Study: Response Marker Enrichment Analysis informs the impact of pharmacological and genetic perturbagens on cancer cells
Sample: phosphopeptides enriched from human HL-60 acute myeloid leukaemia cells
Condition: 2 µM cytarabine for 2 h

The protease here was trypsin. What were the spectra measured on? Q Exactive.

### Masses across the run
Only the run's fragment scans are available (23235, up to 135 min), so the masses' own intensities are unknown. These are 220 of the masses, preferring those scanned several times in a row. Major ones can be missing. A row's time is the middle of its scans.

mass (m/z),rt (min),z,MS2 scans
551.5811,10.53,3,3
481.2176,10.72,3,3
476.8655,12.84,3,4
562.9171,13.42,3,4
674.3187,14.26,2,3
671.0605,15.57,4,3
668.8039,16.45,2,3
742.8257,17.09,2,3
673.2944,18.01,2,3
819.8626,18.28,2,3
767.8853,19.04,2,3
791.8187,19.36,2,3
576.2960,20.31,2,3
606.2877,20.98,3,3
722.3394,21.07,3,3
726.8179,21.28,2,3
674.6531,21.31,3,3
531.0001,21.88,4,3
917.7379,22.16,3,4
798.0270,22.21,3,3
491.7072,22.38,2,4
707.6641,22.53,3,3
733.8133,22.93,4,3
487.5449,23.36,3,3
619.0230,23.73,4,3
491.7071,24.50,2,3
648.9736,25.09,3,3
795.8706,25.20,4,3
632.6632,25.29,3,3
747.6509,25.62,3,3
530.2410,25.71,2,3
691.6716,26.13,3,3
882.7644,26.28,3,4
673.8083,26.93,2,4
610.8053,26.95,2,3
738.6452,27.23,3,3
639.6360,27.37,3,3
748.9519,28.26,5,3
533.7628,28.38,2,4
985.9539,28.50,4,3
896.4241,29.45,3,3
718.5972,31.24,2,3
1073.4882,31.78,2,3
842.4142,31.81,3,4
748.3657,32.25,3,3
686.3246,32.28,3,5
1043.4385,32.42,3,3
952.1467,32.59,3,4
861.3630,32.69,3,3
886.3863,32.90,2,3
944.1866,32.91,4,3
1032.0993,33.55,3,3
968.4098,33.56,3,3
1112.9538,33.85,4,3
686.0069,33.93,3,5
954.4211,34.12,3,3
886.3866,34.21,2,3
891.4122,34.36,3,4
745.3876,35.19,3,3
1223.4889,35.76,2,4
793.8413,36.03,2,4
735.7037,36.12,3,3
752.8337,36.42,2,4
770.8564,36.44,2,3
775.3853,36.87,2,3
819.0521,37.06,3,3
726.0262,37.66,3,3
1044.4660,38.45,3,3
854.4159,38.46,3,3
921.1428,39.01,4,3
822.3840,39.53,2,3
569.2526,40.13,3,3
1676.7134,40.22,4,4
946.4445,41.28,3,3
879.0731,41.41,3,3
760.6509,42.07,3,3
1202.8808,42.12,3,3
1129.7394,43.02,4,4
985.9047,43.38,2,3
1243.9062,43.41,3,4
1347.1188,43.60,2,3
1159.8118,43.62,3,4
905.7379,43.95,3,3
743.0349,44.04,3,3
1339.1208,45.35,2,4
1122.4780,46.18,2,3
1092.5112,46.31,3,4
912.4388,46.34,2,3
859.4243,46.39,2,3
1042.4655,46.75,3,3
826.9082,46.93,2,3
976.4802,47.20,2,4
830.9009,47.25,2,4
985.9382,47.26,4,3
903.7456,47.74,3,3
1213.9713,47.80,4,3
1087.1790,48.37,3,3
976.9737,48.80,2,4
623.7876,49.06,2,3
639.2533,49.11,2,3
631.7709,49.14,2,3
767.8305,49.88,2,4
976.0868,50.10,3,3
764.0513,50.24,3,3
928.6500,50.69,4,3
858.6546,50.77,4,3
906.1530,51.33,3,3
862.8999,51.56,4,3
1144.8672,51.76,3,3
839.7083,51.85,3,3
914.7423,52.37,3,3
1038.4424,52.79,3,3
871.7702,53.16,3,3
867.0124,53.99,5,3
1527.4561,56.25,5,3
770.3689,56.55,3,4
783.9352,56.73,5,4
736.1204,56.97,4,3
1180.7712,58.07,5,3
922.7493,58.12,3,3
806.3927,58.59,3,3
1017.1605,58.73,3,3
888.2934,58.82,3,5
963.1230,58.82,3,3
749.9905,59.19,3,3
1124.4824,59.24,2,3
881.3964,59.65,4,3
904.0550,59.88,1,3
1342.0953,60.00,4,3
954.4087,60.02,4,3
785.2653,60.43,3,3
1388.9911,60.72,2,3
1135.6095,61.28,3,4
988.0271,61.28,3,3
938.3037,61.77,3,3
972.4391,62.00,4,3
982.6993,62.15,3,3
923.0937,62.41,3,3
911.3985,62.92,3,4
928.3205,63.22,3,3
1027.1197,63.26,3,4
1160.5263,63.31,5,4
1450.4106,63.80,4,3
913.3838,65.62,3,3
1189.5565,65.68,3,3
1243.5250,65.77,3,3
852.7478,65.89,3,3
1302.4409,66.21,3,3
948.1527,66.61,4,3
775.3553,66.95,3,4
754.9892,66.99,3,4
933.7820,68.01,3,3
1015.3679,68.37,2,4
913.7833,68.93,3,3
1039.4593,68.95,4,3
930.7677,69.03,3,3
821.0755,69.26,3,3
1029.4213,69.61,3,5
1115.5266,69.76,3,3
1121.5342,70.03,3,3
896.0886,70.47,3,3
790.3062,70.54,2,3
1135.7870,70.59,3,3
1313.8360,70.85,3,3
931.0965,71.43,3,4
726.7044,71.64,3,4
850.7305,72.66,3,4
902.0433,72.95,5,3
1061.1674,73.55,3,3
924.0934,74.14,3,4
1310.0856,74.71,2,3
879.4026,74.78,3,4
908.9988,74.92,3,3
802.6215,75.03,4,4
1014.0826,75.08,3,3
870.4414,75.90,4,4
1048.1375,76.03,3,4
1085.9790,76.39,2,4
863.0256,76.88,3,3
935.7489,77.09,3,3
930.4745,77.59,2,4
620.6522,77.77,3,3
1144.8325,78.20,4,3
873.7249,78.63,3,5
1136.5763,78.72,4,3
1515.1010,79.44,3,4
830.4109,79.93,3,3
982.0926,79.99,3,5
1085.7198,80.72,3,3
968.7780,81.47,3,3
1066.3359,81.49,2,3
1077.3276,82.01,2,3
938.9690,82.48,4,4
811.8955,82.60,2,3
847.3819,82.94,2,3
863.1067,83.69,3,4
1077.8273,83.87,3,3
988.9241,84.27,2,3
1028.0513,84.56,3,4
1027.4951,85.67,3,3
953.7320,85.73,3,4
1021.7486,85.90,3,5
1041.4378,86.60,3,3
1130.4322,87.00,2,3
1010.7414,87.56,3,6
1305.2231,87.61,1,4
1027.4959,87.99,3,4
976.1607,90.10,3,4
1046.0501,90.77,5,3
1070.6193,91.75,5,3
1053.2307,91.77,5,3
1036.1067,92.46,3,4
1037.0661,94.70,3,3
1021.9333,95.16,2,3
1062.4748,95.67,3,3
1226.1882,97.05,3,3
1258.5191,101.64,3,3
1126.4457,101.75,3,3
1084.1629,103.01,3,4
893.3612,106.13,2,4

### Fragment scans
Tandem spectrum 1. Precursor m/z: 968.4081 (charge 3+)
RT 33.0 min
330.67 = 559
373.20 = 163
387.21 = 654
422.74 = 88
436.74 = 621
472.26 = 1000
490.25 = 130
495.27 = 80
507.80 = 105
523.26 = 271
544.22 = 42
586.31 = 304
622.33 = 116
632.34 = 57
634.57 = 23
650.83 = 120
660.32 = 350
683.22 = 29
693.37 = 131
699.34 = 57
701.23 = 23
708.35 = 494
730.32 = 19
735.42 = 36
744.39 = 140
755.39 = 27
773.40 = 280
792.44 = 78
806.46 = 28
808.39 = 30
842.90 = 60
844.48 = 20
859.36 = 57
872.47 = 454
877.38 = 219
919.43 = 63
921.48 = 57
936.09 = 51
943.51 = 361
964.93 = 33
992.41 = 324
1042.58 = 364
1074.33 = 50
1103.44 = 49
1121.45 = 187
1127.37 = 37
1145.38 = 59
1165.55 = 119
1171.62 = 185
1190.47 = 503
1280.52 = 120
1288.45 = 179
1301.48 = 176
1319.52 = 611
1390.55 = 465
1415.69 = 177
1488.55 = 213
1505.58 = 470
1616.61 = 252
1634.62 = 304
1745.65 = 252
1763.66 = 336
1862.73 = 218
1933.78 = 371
Leading candidate: HISGQHLVAVEEDAES(ph)EDEEEEDVK [0.99]
From: Nucleophosmin (NPM1, P06748)
Assigned peaks: 490.25 is y4+; 877.38 is y7+; 992.41 is y8+; 1121.45 is y9+; 1288.45 is y10+; 523.26 is b5+; 660.32 is b6+; 330.67 is b6++; 773.40 is b7+; 387.21 is b7++; 872.47 is b8+; 436.74 is b8++; 943.51 is b9+; 472.26 is b9++; 1042.58 is b10+; 1171.62 is b11+; 586.31 is b11++; 650.83 is b12++; 1415.69 is b13+; 708.35 is b13++; 808.39 is b15++; 730.32 is y6-H2O+; 859.36 is y7-H2O+; 1103.44 is y9-H2O+; 1190.47 is y10-H3PO4+; 1319.52 is y11-H3PO4+; 1390.55 is y12-H3PO4+; 1505.58 is y13-H3PO4+; 1634.62 is y14-H3PO4+; 1763.66 is y15-H3PO4+; 1862.73 is y16-H3PO4+; 1933.78 is y17-H3PO4+; 755.39 is b7-H2O+; 699.34 is b13-H2O++; 842.90 is b16-H3PO4++; 964.93 is b18-H3PO4++; 1280.52 is b23-H3PO4++; 495.27 is a5+; 844.48 is a8+

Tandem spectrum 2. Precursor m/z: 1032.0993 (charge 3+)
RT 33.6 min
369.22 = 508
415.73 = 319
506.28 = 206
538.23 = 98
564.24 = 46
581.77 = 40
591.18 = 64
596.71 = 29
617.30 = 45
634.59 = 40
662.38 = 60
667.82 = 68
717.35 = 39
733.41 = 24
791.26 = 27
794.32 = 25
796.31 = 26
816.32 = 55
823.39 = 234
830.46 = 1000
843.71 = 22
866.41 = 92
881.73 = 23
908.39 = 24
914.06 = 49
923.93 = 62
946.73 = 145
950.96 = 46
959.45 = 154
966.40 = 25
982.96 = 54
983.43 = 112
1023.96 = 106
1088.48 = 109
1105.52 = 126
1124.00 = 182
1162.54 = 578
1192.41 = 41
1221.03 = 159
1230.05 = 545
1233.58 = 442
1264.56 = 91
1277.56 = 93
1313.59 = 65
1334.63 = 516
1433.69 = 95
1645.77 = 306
Leading candidate: AGEPNS(ph)PDAEEANSPDVTAGC(cam)DPAGVHPPR [0.99]
From: RNA cytosine C(5)-methyltransferase NSUN2 (NSUN2, Q08J23)
Assigned peaks: 506.28 is y4+; 662.38 is y6+; 733.41 is y7+; 830.46 is y8+; 415.73 is y8++; 1105.52 is y10+; 1162.54 is y11+; 581.77 is y11++; 1233.58 is y12+; 617.30 is y12++; 1334.63 is y13+; 667.82 is y13++; 1433.69 is y14+; 717.35 is y14++; 1645.77 is y16+; 823.39 is y16++; 923.93 is y18++; 959.45 is y19++; 1023.96 is y20++; 1088.48 is y21++; 1124.00 is y22++; 1230.05 is y24++; 1221.03 is y24-H2O++; 1264.56 is y25-H3PO4++; 538.23 is b6-H3PO4+; 591.18 is int(PNS(ph)PD)

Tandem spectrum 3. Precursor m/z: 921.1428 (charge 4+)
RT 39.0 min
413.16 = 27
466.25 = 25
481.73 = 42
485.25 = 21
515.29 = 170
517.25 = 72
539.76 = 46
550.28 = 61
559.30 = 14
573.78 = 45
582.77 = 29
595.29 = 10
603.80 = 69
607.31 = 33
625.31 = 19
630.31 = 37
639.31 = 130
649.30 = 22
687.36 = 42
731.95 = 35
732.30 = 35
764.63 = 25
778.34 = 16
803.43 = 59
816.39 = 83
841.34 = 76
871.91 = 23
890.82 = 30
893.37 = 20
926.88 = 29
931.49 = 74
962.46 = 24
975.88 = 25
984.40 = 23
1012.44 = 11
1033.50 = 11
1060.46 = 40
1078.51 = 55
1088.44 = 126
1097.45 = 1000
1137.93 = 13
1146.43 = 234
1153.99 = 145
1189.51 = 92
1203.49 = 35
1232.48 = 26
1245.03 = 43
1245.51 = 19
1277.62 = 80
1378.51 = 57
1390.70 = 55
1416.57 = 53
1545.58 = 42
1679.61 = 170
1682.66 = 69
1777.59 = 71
Leading candidate: MLPHAPGVQM(ox)QAIPEDAVHEDS(ph)GDEDGEDPDKR [0.99]
From: Histone deacetylase 2 (HDAC2, Q92769)
Assigned peaks: 515.29 is y4+; 630.31 is y5+; 816.39 is y7+; 1060.46 is y9+; 1232.48 is y11+; 890.82 is y15++; 975.88 is y17++; 1146.43 is y20++; 764.63 is y20+++; 550.28 is b5+; 803.43 is b8+; 931.49 is b9+; 466.25 is b9++; 1078.51 is b10+; 539.76 is b10++; 603.80 is b11++; 1277.62 is b12+; 639.31 is b12++; 1390.70 is b13+; 1416.57 is y13-H3PO4+; 1545.58 is y14-H3PO4+; 1682.66 is y15-H3PO4+; 926.88 is y17-H3PO4++; 984.40 is y18-H3PO4++; 1097.45 is y20-H3PO4++; 1137.93 is y20-NH3++; 1153.99 is y21-H3PO4++; 1189.51 is y22-H3PO4++; 595.29 is b11-NH3++; 1245.03 is b23-H2O++; 1245.51 is b23-NH3++; 559.30 is int(PHAPGV); 649.30 is int(PEDAVH)

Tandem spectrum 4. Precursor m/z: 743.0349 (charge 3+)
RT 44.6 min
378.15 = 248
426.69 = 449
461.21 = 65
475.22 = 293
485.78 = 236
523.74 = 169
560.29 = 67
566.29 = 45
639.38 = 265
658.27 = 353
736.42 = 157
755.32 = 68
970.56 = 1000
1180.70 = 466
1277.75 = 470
Leading candidate: GPRT(ph)PS(ph)PPPPIPEDIALGKK [0.90]
From: Zinc finger CCCH domain-containing protein 13 (ZC3H13, Q5T200)
Assigned peaks: 970.56 is y9+; 485.78 is y9++; 1180.70 is y11+; 1277.75 is y12+; 639.38 is y12++; 658.27 is b6-H3PO4+; 755.32 is b7-H3PO4+; 426.69 is b8-H3PO4++; 475.22 is b9-H3PO4++; 523.74 is b10-H3PO4++

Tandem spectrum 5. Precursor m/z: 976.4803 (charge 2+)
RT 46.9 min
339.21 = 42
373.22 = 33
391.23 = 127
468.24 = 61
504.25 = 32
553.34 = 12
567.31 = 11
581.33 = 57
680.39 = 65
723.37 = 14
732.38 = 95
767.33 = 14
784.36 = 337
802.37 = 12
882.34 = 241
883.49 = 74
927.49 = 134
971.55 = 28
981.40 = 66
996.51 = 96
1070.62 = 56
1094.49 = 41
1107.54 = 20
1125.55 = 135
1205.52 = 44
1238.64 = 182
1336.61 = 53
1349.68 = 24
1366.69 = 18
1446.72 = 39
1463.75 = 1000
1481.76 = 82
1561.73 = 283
Leading candidate: YKVPQLEIVPNS(ph)AEER [0.99]
From: Alpha-S1-casein (CSN1S1, P02662, Bos taurus), a common contaminant
Assigned peaks: 504.25 is y4+; 882.34 is y7+; 981.40 is y8+; 1094.49 is y9+; 1336.61 is y11+; 1561.73 is y13+; 391.23 is b3+; 971.55 is b8+; 1070.62 is b9+; 784.36 is y7-H3PO4+; 996.51 is y9-H3PO4+; 1125.55 is y10-H3PO4+; 1205.52 is y10-H2O+; 1238.64 is y11-H3PO4+; 1366.69 is y12-H3PO4+; 1463.75 is y13-H3PO4+; 732.38 is y13-H3PO4++; 373.22 is b3-H2O+; 927.49 is parent-H3PO4++; 581.33 is int(PQLEI); 680.39 is int(PQLEIV)

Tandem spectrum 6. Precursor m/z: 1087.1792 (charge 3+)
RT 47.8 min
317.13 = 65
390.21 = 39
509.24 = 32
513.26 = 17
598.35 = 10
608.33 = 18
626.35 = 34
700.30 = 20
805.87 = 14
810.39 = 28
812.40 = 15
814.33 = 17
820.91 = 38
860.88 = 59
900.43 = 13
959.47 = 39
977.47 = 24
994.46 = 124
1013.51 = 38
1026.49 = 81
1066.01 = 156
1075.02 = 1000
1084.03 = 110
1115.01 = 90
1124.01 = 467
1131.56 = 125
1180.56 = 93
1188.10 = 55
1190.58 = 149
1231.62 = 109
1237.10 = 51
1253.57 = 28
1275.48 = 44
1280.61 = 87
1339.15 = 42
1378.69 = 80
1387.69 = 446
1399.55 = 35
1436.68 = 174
Leading candidate: MGQAPSQSLLPPAQDQPRS(ph)PVPSAFSDQSR [0.90]
From: Serine/arginine repetitive matrix protein 2 (SRRM2, Q9UQ35)
Assigned peaks: 390.21 is y3+; 994.46 is y9+; 1190.58 is y11+; 805.87 is y14++; 1124.01 is y20++; 1180.56 is y21++; 1237.10 is y22++; 1280.61 is y23++; 1436.68 is y26++; 317.13 is b3+; 900.43 is b9+; 1013.51 is b10+; 820.91 is y15-H3PO4++; 860.88 is y15-H2O++; 1075.02 is y20-H3PO4++; 1115.01 is y20-H2O++; 1131.56 is y21-H3PO4++; 1188.10 is y22-H3PO4++; 1231.62 is y23-H3PO4++; 1339.15 is y25-H3PO4++; 1387.69 is y26-H3PO4++; 509.24 is int(PPAQD); 513.26 is int(PSQSL); 626.35 is int(PSQSLL)

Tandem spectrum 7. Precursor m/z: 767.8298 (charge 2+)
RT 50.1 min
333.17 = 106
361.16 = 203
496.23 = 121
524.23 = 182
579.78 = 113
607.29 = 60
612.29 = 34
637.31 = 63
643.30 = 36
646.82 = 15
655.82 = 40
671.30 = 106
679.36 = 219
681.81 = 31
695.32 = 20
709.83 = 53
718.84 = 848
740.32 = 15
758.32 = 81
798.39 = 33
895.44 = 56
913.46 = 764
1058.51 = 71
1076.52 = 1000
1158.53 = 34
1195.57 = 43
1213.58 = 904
Leading candidate: GS(ph)PHYFSPFRPY [0.99]
From: Serine/arginine-rich splicing factor 9 (SRSF9, Q13242)
Assigned peaks: 679.36 is y5+; 913.46 is y7+; 1076.52 is y8+; 1213.58 is y9+; 655.82 is y10++; 895.44 is y7-H2O+; 1058.51 is y8-H2O+; 1195.57 is y9-H2O+; 646.82 is y10-H2O++; 361.16 is b4-H3PO4+; 524.23 is b5-H3PO4+; 758.32 is b7-H3PO4+; 579.78 is b10-H3PO4++; 718.84 is parent-H3PO4++

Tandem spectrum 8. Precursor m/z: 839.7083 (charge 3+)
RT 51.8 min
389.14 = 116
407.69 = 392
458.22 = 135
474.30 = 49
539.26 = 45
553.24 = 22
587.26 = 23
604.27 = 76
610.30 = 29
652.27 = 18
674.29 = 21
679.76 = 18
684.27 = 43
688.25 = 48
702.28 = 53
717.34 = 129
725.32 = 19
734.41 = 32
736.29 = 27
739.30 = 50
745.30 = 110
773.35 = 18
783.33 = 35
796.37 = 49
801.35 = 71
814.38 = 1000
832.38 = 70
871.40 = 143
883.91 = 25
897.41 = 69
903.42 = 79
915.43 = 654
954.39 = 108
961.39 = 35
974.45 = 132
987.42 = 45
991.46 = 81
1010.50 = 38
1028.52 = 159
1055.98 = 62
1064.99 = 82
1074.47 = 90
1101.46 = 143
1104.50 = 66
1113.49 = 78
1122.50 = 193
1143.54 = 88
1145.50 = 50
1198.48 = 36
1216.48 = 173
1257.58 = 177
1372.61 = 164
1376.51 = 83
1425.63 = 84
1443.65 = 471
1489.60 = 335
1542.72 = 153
Leading candidate: LC(cam)DFGSASHVADNDITPY(ph)LVSR [0.99]
From: Serine/threonine-protein kinase PRP4 homolog (PRP4K, Q13523)
Assigned peaks: 474.30 is y4+; 717.34 is y5+; 814.38 is y6+; 407.69 is y6++; 915.43 is y7+; 458.22 is y7++; 1028.52 is y8+; 1143.54 is y9+; 1257.58 is y10+; 1372.61 is y11+; 1443.65 is y12+; 1542.72 is y13+; 883.91 is y15++; 991.46 is y18++; 1064.99 is y19++; 1122.50 is y20++; 1074.47 is b10+; 1145.50 is b11+; 1489.60 is b14+; 745.30 is b14++; 796.37 is y6-H2O+; 897.41 is y7-H2O+; 1010.50 is y8-H2O+; 1425.63 is y12-H2O+; 1055.98 is y19-H2O++; 1113.49 is y20-H2O++; 736.29 is b14-H2O++; 553.24 is int(PY(ph)LV)

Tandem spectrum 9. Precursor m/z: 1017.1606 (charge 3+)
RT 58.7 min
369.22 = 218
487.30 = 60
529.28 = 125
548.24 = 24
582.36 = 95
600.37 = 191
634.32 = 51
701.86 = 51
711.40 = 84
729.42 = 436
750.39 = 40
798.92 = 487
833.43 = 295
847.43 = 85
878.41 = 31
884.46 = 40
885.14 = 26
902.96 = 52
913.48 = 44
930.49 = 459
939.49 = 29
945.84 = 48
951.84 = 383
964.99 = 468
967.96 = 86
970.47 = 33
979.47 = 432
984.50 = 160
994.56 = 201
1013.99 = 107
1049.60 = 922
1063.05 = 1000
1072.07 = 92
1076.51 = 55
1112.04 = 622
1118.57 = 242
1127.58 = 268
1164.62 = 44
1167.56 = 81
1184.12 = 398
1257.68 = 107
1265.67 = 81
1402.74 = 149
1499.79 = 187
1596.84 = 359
Leading candidate: SLTGKLEPVS(ph)PPS(ph)PPHTDPELELVPPR [0.90]
From: Nuclear receptor corepressor 2 (NCOR2, Q9Y618)
Assigned peaks: 1049.60 is y9+; 1164.62 is y10+; 1265.67 is y11+; 1402.74 is y12+; 701.86 is y12++; 1499.79 is y13+; 750.39 is y13++; 1596.84 is y14+; 798.92 is y14++; 979.47 is y17++; 600.37 is b6+; 729.42 is b7+; 833.43 is y15-H3PO4++; 930.49 is y17-H3PO4++; 970.47 is y17-H2O++; 1013.99 is y18-H3PO4++; 1112.04 is y20-H3PO4++; 582.36 is b6-H2O+; 711.40 is b7-H2O+; 994.56 is b10-H3PO4+; 984.50 is parent-H3PO4+++; 548.24 is int(PPHTD)

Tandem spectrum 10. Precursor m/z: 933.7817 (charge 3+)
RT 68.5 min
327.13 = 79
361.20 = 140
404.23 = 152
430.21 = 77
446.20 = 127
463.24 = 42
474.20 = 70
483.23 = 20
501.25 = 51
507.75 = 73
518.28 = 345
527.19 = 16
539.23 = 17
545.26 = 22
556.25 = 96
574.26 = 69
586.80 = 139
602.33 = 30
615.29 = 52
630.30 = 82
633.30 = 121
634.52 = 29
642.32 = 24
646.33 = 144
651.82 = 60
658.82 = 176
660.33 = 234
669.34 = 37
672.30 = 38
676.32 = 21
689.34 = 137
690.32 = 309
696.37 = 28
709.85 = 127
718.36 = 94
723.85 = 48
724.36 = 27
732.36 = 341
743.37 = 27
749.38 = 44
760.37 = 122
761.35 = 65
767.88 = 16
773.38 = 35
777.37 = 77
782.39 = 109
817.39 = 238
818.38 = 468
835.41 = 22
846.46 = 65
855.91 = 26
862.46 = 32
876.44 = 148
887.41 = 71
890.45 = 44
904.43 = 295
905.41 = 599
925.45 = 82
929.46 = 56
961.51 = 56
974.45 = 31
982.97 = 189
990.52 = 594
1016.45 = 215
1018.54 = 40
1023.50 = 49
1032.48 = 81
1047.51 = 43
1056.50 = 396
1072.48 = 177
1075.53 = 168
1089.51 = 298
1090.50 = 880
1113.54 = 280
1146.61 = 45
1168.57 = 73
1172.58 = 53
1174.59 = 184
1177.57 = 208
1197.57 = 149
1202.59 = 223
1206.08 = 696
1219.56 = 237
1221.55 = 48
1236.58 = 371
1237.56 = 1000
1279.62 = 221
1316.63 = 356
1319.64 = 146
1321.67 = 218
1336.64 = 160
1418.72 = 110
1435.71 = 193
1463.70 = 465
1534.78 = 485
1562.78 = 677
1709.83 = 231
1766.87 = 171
Leading candidate: SGPFGQIFRPDNFVFGQSGAGN(deam)NWAK [0.95]
From: Tubulin beta chain (TUBB, P07437) (or a close relative)
Assigned peaks: 404.23 is y3+; 518.28 is y4+; 633.30 is y5+; 690.32 is y6+; 761.35 is y7+; 818.38 is y8+; 905.41 is y9+; 1090.50 is y11+; 1237.56 is y12+; 1336.64 is y13+; 1113.54 is y20++; 1177.57 is y21++; 1206.08 is y22++; 1279.62 is y23++; 446.20 is b5+; 574.26 is b6+; 990.52 is b9+; 1202.59 is b11+; 1316.63 is b12+; 658.82 is b12++; 1463.70 is b13+; 732.36 is b13++; 1562.78 is b14+; 1709.83 is b15+; 1766.87 is b16+; 501.25 is y4-NH3+; 887.41 is y9-H2O+; 1016.45 is y10-NH3+; 1072.48 is y11-H2O+; 1219.56 is y12-H2O+; 974.45 is y18-H2O++; 1168.57 is y21-H2O++; 1197.57 is y22-NH3++; 1319.64 is y24-NH3++; 556.25 is b6-H2O+; 669.34 is b7-H2O+; 817.39 is b8-NH3+; 723.85 is b13-NH3++; 773.38 is b14-NH3++; 982.97 is b18-NH3++; 1435.71 is a13+; 1534.78 is a14+; 327.13 is int(PDN); 474.20 is int(PDNF); 483.23 is int(RPDN)

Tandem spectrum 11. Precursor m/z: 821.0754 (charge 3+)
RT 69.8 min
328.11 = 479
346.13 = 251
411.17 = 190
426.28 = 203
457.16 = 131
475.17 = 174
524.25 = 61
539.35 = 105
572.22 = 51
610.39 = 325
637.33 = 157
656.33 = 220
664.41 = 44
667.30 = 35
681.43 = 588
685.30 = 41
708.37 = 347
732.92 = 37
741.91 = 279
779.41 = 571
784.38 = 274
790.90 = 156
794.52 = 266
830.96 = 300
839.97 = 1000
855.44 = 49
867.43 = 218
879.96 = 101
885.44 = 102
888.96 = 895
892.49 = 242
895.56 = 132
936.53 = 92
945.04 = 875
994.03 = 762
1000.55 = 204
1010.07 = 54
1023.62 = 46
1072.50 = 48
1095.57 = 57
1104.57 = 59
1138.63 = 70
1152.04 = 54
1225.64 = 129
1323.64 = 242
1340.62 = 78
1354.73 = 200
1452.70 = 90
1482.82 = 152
Leading candidate: DTEEPLPVKESDQTLAALLS(ph)PK [0.99]
From: Protein SON (SON, P18583)
Assigned peaks: 411.17 is y3+; 524.25 is y4+; 637.33 is y5+; 708.37 is y6+; 779.41 is y7+; 892.49 is y8+; 1323.64 is y12+; 1452.70 is y13+; 790.90 is y14++; 888.96 is y16++; 994.03 is y18++; 346.13 is b3+; 475.17 is b4+; 572.22 is b5+; 685.30 is b6+; 1340.62 is b12+; 539.35 is y5-H3PO4+; 610.39 is y6-H3PO4+; 681.43 is y7-H3PO4+; 794.52 is y8-H3PO4+; 895.56 is y9-H3PO4+; 1023.62 is y10-H3PO4+; 1104.57 is y10-NH3+; 1138.63 is y11-H3PO4+; 1354.73 is y13-H3PO4+; 1482.82 is y14-H3PO4+; 741.91 is y14-H3PO4++; 839.97 is y16-H3PO4++; 879.96 is y16-H2O++; 945.04 is y18-H3PO4++; 328.11 is b3-H2O+; 457.16 is b4-H2O+; 667.30 is b6-H2O+

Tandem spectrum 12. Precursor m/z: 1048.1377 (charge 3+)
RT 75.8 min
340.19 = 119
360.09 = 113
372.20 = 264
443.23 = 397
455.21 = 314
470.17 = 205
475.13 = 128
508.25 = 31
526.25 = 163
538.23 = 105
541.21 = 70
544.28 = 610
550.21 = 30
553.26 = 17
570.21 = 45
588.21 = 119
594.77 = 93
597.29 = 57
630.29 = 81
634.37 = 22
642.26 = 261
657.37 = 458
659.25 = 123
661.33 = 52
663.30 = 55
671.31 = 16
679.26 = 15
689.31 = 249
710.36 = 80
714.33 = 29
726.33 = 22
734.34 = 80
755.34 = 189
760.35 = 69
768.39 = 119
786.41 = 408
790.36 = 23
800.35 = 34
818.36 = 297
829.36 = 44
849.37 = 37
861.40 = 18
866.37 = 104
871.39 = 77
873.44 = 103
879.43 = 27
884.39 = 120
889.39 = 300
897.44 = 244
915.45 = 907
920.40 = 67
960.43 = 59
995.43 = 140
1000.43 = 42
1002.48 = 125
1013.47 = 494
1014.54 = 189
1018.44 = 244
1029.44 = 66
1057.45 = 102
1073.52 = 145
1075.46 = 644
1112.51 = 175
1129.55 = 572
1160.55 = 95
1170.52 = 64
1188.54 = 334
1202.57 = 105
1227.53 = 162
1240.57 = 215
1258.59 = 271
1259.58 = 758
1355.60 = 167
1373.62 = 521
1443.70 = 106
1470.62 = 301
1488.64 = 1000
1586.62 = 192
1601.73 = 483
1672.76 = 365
Leading candidate: AIPELDAYEAEGLALDDEDVEELTAS(ph)QR [0.98]
From: DNA replication licensing factor MCM2 (MCM2, P49736)
Assigned peaks: 470.17 is y3+; 541.21 is y4+; 642.26 is y5+; 755.34 is y6+; 884.39 is y7+; 1112.51 is y9+; 1227.53 is y10+; 1586.62 is y13+; 710.36 is b7+; 873.44 is b8+; 1002.48 is b9+; 1073.52 is b10+; 1202.57 is b11+; 1259.58 is b12+; 1443.70 is b14+; 372.20 is y3-H3PO4+; 443.23 is y4-H3PO4+; 544.28 is y5-H3PO4+; 657.37 is y6-H3PO4+; 786.41 is y7-H3PO4+; 866.37 is y7-H2O+; 915.45 is y8-H3PO4+; 995.43 is y8-H2O+; 1129.55 is y10-H3PO4+; 1258.59 is y11-H3PO4+; 1373.62 is y12-H3PO4+; 1488.64 is y13-H3PO4+; 1601.73 is y14-H3PO4+; 1672.76 is y15-H3PO4+; 1470.62 is y26-H2O++; 455.21 is int(PELD); 475.13 is int(DDED); 526.25 is int(PELDA); 689.31 is int(PELDAY)

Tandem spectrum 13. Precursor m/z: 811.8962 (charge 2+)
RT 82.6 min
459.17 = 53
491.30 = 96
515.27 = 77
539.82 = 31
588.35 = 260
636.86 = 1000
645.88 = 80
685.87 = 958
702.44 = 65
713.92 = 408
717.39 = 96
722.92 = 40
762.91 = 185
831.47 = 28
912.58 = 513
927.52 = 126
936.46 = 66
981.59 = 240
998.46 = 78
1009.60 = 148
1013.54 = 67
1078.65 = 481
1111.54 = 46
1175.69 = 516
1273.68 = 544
Leading candidate: AT(ph)PPPS(ph)PLLSELLK [0.99]
From: Isoform 2 of Bromodomain-containing protein 8 (BRD8, Q9H0E9-2) (or a close relative)
Assigned peaks: 702.44 is y6+; 912.58 is y8+; 1273.68 is y11+; 685.87 is y12++; 981.59 is y9-H3PO4+; 491.30 is y9-H3PO4++; 1078.65 is y10-H3PO4+; 539.82 is y10-H3PO4++; 1175.69 is y11-H3PO4+; 588.35 is y11-H3PO4++; 936.46 is b9-H3PO4+; 762.91 is parent-H3PO4++; 459.17 is int(PPPS(ph))

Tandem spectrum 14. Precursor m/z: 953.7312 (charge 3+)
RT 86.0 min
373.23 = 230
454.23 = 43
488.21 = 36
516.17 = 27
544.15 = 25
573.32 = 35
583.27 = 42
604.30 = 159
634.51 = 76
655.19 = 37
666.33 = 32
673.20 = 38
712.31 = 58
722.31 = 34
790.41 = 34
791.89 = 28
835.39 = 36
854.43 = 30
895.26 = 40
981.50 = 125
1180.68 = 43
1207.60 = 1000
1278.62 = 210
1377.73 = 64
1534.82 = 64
Leading candidate: (pyro)-QITQEEDDS(ph)DEEVAPENFFSLPEK [0.90]
From: Proline-rich protein PRCC (PRCC, Q92733)
Assigned peaks: 573.32 is y5+; 981.50 is y8+; 1207.60 is y10+; 604.30 is y10++; 1278.62 is y11+; 1377.73 is y12+; 454.23 is b4+; 583.27 is b5+; 712.31 is b6+; 722.31 is int(PENFFS)

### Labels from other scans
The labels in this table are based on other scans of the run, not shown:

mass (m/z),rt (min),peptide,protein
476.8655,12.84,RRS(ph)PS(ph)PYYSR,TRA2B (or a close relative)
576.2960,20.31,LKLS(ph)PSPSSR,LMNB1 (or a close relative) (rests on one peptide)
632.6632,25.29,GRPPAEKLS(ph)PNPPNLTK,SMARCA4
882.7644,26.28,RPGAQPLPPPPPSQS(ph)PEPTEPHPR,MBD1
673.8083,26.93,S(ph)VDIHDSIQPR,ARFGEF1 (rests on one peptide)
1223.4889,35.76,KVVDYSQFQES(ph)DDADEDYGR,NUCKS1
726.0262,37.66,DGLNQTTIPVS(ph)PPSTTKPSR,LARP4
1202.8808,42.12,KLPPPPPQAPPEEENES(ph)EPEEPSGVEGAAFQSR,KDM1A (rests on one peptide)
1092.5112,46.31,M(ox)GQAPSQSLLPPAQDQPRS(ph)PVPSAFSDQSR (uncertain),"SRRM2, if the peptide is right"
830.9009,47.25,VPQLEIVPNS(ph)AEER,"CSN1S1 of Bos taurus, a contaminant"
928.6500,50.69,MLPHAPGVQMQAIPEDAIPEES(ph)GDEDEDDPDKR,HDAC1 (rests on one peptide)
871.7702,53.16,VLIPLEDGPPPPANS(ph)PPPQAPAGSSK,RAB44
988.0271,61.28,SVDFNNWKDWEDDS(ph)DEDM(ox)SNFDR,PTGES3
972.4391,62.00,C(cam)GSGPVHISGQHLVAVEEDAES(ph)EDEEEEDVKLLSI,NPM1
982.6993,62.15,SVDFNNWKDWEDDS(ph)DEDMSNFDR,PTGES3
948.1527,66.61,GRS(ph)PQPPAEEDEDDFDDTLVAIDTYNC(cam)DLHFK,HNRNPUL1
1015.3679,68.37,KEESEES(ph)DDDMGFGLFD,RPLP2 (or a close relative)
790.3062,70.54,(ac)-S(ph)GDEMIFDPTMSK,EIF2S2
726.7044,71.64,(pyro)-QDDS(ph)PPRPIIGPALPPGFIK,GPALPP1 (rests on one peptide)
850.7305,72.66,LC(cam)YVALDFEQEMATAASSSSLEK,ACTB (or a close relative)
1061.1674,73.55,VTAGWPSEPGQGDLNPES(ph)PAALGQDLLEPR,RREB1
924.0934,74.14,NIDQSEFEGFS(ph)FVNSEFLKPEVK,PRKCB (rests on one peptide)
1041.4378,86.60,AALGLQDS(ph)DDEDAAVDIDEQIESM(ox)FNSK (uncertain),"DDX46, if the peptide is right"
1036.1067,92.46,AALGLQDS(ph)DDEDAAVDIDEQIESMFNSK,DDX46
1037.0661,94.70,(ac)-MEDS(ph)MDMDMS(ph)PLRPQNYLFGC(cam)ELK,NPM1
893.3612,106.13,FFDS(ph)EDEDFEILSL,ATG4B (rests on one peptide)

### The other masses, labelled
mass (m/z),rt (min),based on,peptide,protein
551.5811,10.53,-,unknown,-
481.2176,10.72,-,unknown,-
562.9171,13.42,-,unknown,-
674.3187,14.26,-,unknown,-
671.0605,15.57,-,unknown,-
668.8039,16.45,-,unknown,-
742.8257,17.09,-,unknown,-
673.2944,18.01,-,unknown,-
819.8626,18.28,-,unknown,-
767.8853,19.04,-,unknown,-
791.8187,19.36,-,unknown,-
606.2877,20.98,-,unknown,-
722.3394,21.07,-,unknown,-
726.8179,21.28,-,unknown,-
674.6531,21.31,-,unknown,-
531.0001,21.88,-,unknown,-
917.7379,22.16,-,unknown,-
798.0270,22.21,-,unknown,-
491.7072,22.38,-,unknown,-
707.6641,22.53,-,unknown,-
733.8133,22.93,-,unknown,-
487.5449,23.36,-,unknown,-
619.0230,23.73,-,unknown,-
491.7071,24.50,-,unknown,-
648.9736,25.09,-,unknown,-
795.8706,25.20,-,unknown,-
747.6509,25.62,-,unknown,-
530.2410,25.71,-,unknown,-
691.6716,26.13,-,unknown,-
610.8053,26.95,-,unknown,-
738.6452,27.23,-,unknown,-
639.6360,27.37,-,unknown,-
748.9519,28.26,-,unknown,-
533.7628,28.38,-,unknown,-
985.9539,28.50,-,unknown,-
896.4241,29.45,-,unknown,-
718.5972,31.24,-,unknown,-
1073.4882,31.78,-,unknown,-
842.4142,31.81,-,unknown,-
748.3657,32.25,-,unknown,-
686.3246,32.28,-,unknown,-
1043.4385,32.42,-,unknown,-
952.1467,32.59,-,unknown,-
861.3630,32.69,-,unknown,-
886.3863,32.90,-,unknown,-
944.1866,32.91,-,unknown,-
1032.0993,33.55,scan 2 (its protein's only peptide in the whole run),AGEPNS(ph)PDAEEANSPDVTAGC(cam)DPAGVHPPR,NSUN2 (rests on one peptide)
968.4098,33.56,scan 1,HISGQHLVAVEEDAES(ph)EDEEEEDVK,NPM1
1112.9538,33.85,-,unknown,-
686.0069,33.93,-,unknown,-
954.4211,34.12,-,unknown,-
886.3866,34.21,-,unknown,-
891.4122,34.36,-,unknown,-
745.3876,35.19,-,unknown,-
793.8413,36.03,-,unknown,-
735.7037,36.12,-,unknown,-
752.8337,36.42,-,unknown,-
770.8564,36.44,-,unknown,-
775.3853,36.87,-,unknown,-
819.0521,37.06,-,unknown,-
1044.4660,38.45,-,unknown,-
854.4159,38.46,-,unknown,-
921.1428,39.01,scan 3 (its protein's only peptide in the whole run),MLPHAPGVQM(ox)QAIPEDAVHEDS(ph)GDEDGEDPDKR,HDAC2 (rests on one peptide)
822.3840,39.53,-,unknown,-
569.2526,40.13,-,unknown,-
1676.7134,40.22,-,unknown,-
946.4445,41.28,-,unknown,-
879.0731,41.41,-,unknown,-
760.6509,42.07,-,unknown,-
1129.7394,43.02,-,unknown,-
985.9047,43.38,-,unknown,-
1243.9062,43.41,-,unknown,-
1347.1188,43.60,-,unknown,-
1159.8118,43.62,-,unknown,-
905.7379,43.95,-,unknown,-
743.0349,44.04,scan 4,GPRT(ph)PS(ph)PPPPIPEDIALGKK,ZC3H13
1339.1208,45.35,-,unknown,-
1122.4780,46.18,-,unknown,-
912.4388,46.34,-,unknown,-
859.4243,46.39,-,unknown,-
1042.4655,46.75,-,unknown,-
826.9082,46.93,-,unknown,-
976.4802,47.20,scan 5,YKVPQLEIVPNS(ph)AEER,"CSN1S1 of Bos taurus, a contaminant"
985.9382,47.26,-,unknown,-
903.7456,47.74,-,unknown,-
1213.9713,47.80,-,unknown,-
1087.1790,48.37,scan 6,MGQAPSQSLLPPAQDQPRS(ph)PVPSAFSDQSR,SRRM2
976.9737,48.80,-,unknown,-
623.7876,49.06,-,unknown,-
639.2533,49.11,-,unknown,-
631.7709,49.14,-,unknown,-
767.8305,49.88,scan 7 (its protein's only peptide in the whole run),GS(ph)PHYFSPFRPY,SRSF9 (rests on one peptide)
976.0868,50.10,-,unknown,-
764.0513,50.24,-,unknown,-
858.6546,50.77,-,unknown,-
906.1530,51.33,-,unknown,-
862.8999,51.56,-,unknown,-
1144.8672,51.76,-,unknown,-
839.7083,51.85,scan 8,LC(cam)DFGSASHVADNDITPY(ph)LVSR,PRP4K
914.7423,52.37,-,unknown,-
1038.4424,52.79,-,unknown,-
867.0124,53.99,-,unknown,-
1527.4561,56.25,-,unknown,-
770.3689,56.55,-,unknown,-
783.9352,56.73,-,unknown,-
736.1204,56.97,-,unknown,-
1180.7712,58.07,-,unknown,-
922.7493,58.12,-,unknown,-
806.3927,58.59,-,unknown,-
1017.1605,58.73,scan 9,SLTGKLEPVS(ph)PPS(ph)PPHTDPELELVPPR,NCOR2
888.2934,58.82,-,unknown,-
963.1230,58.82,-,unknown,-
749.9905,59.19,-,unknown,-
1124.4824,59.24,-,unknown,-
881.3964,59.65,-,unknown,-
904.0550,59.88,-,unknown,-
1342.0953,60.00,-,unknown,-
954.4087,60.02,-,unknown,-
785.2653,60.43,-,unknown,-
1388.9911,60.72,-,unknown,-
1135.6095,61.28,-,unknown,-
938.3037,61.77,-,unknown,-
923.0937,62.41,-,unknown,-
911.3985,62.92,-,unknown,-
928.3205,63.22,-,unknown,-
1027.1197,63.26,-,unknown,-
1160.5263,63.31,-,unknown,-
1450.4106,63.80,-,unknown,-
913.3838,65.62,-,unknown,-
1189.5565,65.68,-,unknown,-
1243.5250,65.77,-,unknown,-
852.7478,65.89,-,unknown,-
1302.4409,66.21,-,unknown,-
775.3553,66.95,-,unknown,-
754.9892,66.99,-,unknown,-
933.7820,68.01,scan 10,SGPFGQIFRPDNFVFGQSGAGN(deam)NWAK,TUBB (or a close relative)
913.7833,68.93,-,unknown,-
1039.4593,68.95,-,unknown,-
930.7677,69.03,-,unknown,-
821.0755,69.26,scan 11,DTEEPLPVKESDQTLAALLS(ph)PK,SON
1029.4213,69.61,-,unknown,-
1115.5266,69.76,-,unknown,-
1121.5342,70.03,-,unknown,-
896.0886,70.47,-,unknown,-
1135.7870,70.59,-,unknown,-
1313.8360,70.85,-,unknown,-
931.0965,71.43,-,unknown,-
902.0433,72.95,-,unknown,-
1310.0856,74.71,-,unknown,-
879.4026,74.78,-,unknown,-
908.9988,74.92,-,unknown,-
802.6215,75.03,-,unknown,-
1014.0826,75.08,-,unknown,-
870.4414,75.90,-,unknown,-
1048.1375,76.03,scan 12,AIPELDAYEAEGLALDDEDVEELTAS(ph)QR,MCM2
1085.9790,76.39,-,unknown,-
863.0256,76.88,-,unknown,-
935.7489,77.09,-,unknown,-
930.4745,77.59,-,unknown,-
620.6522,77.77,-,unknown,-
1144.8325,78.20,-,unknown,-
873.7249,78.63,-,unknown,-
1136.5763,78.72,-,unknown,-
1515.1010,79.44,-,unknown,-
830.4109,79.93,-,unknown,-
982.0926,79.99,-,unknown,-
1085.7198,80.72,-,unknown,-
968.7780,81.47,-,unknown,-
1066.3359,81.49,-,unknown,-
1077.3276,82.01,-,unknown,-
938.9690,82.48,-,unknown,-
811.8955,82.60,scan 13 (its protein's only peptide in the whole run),AT(ph)PPPS(ph)PLLSELLK,BRD8 (or a close relative) (rests on one peptide)
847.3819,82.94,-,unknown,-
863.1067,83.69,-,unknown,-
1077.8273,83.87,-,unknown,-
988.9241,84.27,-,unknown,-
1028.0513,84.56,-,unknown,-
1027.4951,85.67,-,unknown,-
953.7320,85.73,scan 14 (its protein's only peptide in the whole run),(pyro)-QITQEEDDS(ph)DEEVAPENFFSLPEK,PRCC (rests on one peptide)
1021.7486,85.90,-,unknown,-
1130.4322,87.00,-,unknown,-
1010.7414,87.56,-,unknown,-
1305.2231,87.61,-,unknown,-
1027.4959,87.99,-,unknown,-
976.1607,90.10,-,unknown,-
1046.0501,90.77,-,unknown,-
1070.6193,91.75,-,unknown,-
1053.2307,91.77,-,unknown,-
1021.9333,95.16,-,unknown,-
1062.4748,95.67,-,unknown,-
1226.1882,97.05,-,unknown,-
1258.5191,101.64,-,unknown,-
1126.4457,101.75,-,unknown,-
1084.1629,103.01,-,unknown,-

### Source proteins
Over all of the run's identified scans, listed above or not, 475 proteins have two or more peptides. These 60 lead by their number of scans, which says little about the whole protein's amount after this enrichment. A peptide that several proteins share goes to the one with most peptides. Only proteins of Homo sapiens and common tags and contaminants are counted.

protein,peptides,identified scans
"Nucleophosmin (NPM1, P06748)",15,173
"Serine/arginine repetitive matrix protein 2 (SRRM2, Q9UQ35)",38,82
"Transcription intermediary factor 1-beta (TRIM28, Q13263)",13,61
"Eukaryotic translation initiation factor 4E-binding protein 1 (EIF4EBP1, Q13541)",6,39
"Lymphocyte-specific protein 1 (LSP1, P33241)",4,39
"Prostaglandin E synthase 3 (PTGES3, Q15185)",3,38
"La-related protein 1 (LARP1, Q6PKG0)",12,31
"Stathmin (STMN1, P16949)",6,27
"Bcl-2-associated transcription factor 1 (BCLAF1, Q9NYF8)",11,26
"TP53-binding protein 1 (TP53BP1, Q12888)",16,24
"Eukaryotic translation initiation factor 2 subunit 2 (EIF2S2, P20042)",5,23
"Leucine-rich repeat flightless-interacting protein 1 (LRRFIP1, Q32MZ4)",2,23
"Serine/arginine repetitive matrix protein 1 (SRRM1, Q8IYB3)",10,22
"Heterogeneous nuclear ribonucleoprotein U (HNRNPU, Q00839)",6,22
"Reticulon-4 (RTN4, Q9NQC3)",3,22
"Coiled-coil domain-containing protein 86 (CCDC86, Q9H6F5)",7,20
"DNA topoisomerase 2-beta (TOP2B, Q02880)",7,20
"Alpha-S1-casein (CSN1S1, P02662, Bos taurus), a common contaminant",4,20
"mRNA-decapping enzyme 1A (DCP1A, Q9NPI6)",8,19
"Protein LSM14 homolog A (LSM14A, Q8ND56)",6,19
"Enhancer of mRNA-decapping protein 4 (EDC4, Q6P2E9)",4,19
"Retinoblastoma-associated protein (RB1, P06400)",8,18
"DNA replication licensing factor MCM2 (MCM2, P49736)",6,18
"Chromosome alignment-maintaining phosphoprotein 1 (CHAMP1, Q96JM3)",6,18
"Mitochondrial import receptor subunit TOM70 (TOMM70, O94826)",3,18
"Nuclear receptor corepressor 2 (NCOR2, Q9Y618)",11,17
"ATP-binding cassette sub-family F member 1 (ABCF1, Q8NE71)",6,17
"Forkhead box protein K1 (FOXK1, P85037)",5,17
"Rho guanine nucleotide exchange factor 2 (ARHGEF2, Q92974)",4,17
"Poly(rC)-binding protein 1 (PCBP1, Q15365)",3,17
"DNA replication licensing factor MCM6 (MCM6, Q14566)",2,17
"Nuclear ubiquitous casein and cyclin-dependent kinase substrate 1 (NUCKS1, Q9H1E3)",6,16
"Lamina-associated polypeptide 2, isoforms beta/gamma (TMPO, P42167)",3,16
"Methyl-CpG-binding domain protein 1 (MBD1, Q9UIS9)",3,16
"Treacle protein (TCOF1, Q13428)",8,14
"Actin, cytoplasmic 1 (ACTB, P60709) (or a close relative)",5,14
"Torsin-1A-interacting protein 1 (TOR1AIP1, Q5JTV8)",2,14
"Interferon regulatory factor 2-binding protein 2 (IRF2BP2, Q7Z5L9)",7,13
"Protein SON (SON, P18583)",6,13
"Palmitoyltransferase ZDHHC5 (ZDHHC5, Q9C0B5)",6,13
"Ataxin-2-like protein (ATXN2L, Q8WWM7)",5,13
"Ubiquitin-associated protein 2-like (UBAP2L, Q14157)",5,13
"Nectin-1 (NECTIN1, Q15223)",2,13
"Mediator of DNA damage checkpoint protein 1 (MDC1, Q14676)",10,12
"Pinin (PNN, Q9H307)",6,12
"WD repeat and HMG-box DNA-binding protein 1 (WDHD1, O75717)",5,12
"Isoform 2 of Band 4.1-like protein 3 (EPB41L3, Q9Y2J2-2) (or a close relative)",5,12
"Histone H1.4 (H1-4, P10412)",3,12
"Elongation factor 1-beta (EEF1B2, P24534)",3,12
"High mobility group protein HMG-I/HMG-Y (HMGA1, P17096)",2,12
"Eukaryotic translation initiation factor 3 subunit J (EIF3J, O75822)",2,12
"Rho GTPase-activating protein 45 (ARHGAP45, Q92619)",7,11
"PML-RARA-regulated adapter molecule 1 (PRAM1, Q96QH2)",7,11
"AT-rich interactive domain-containing protein 1A (ARID1A, O14497)",6,11
"Linker for activation of T-cells family member 2 (LAT2, Q9GZY6)",6,11
"Rho GTPase-activating protein 17 (ARHGAP17, Q68EM7)",5,11
"Protein kinase C delta type (PRKCD, Q05655)",5,11
"Caspase recruitment domain-containing protein 9 (CARD9, Q9H257)",5,11
"Alpha-S2-casein (CSN1S2, P02663, Bos taurus), a common contaminant",4,11
"RNA-binding protein 14 (RBM14, Q96PK6)",3,11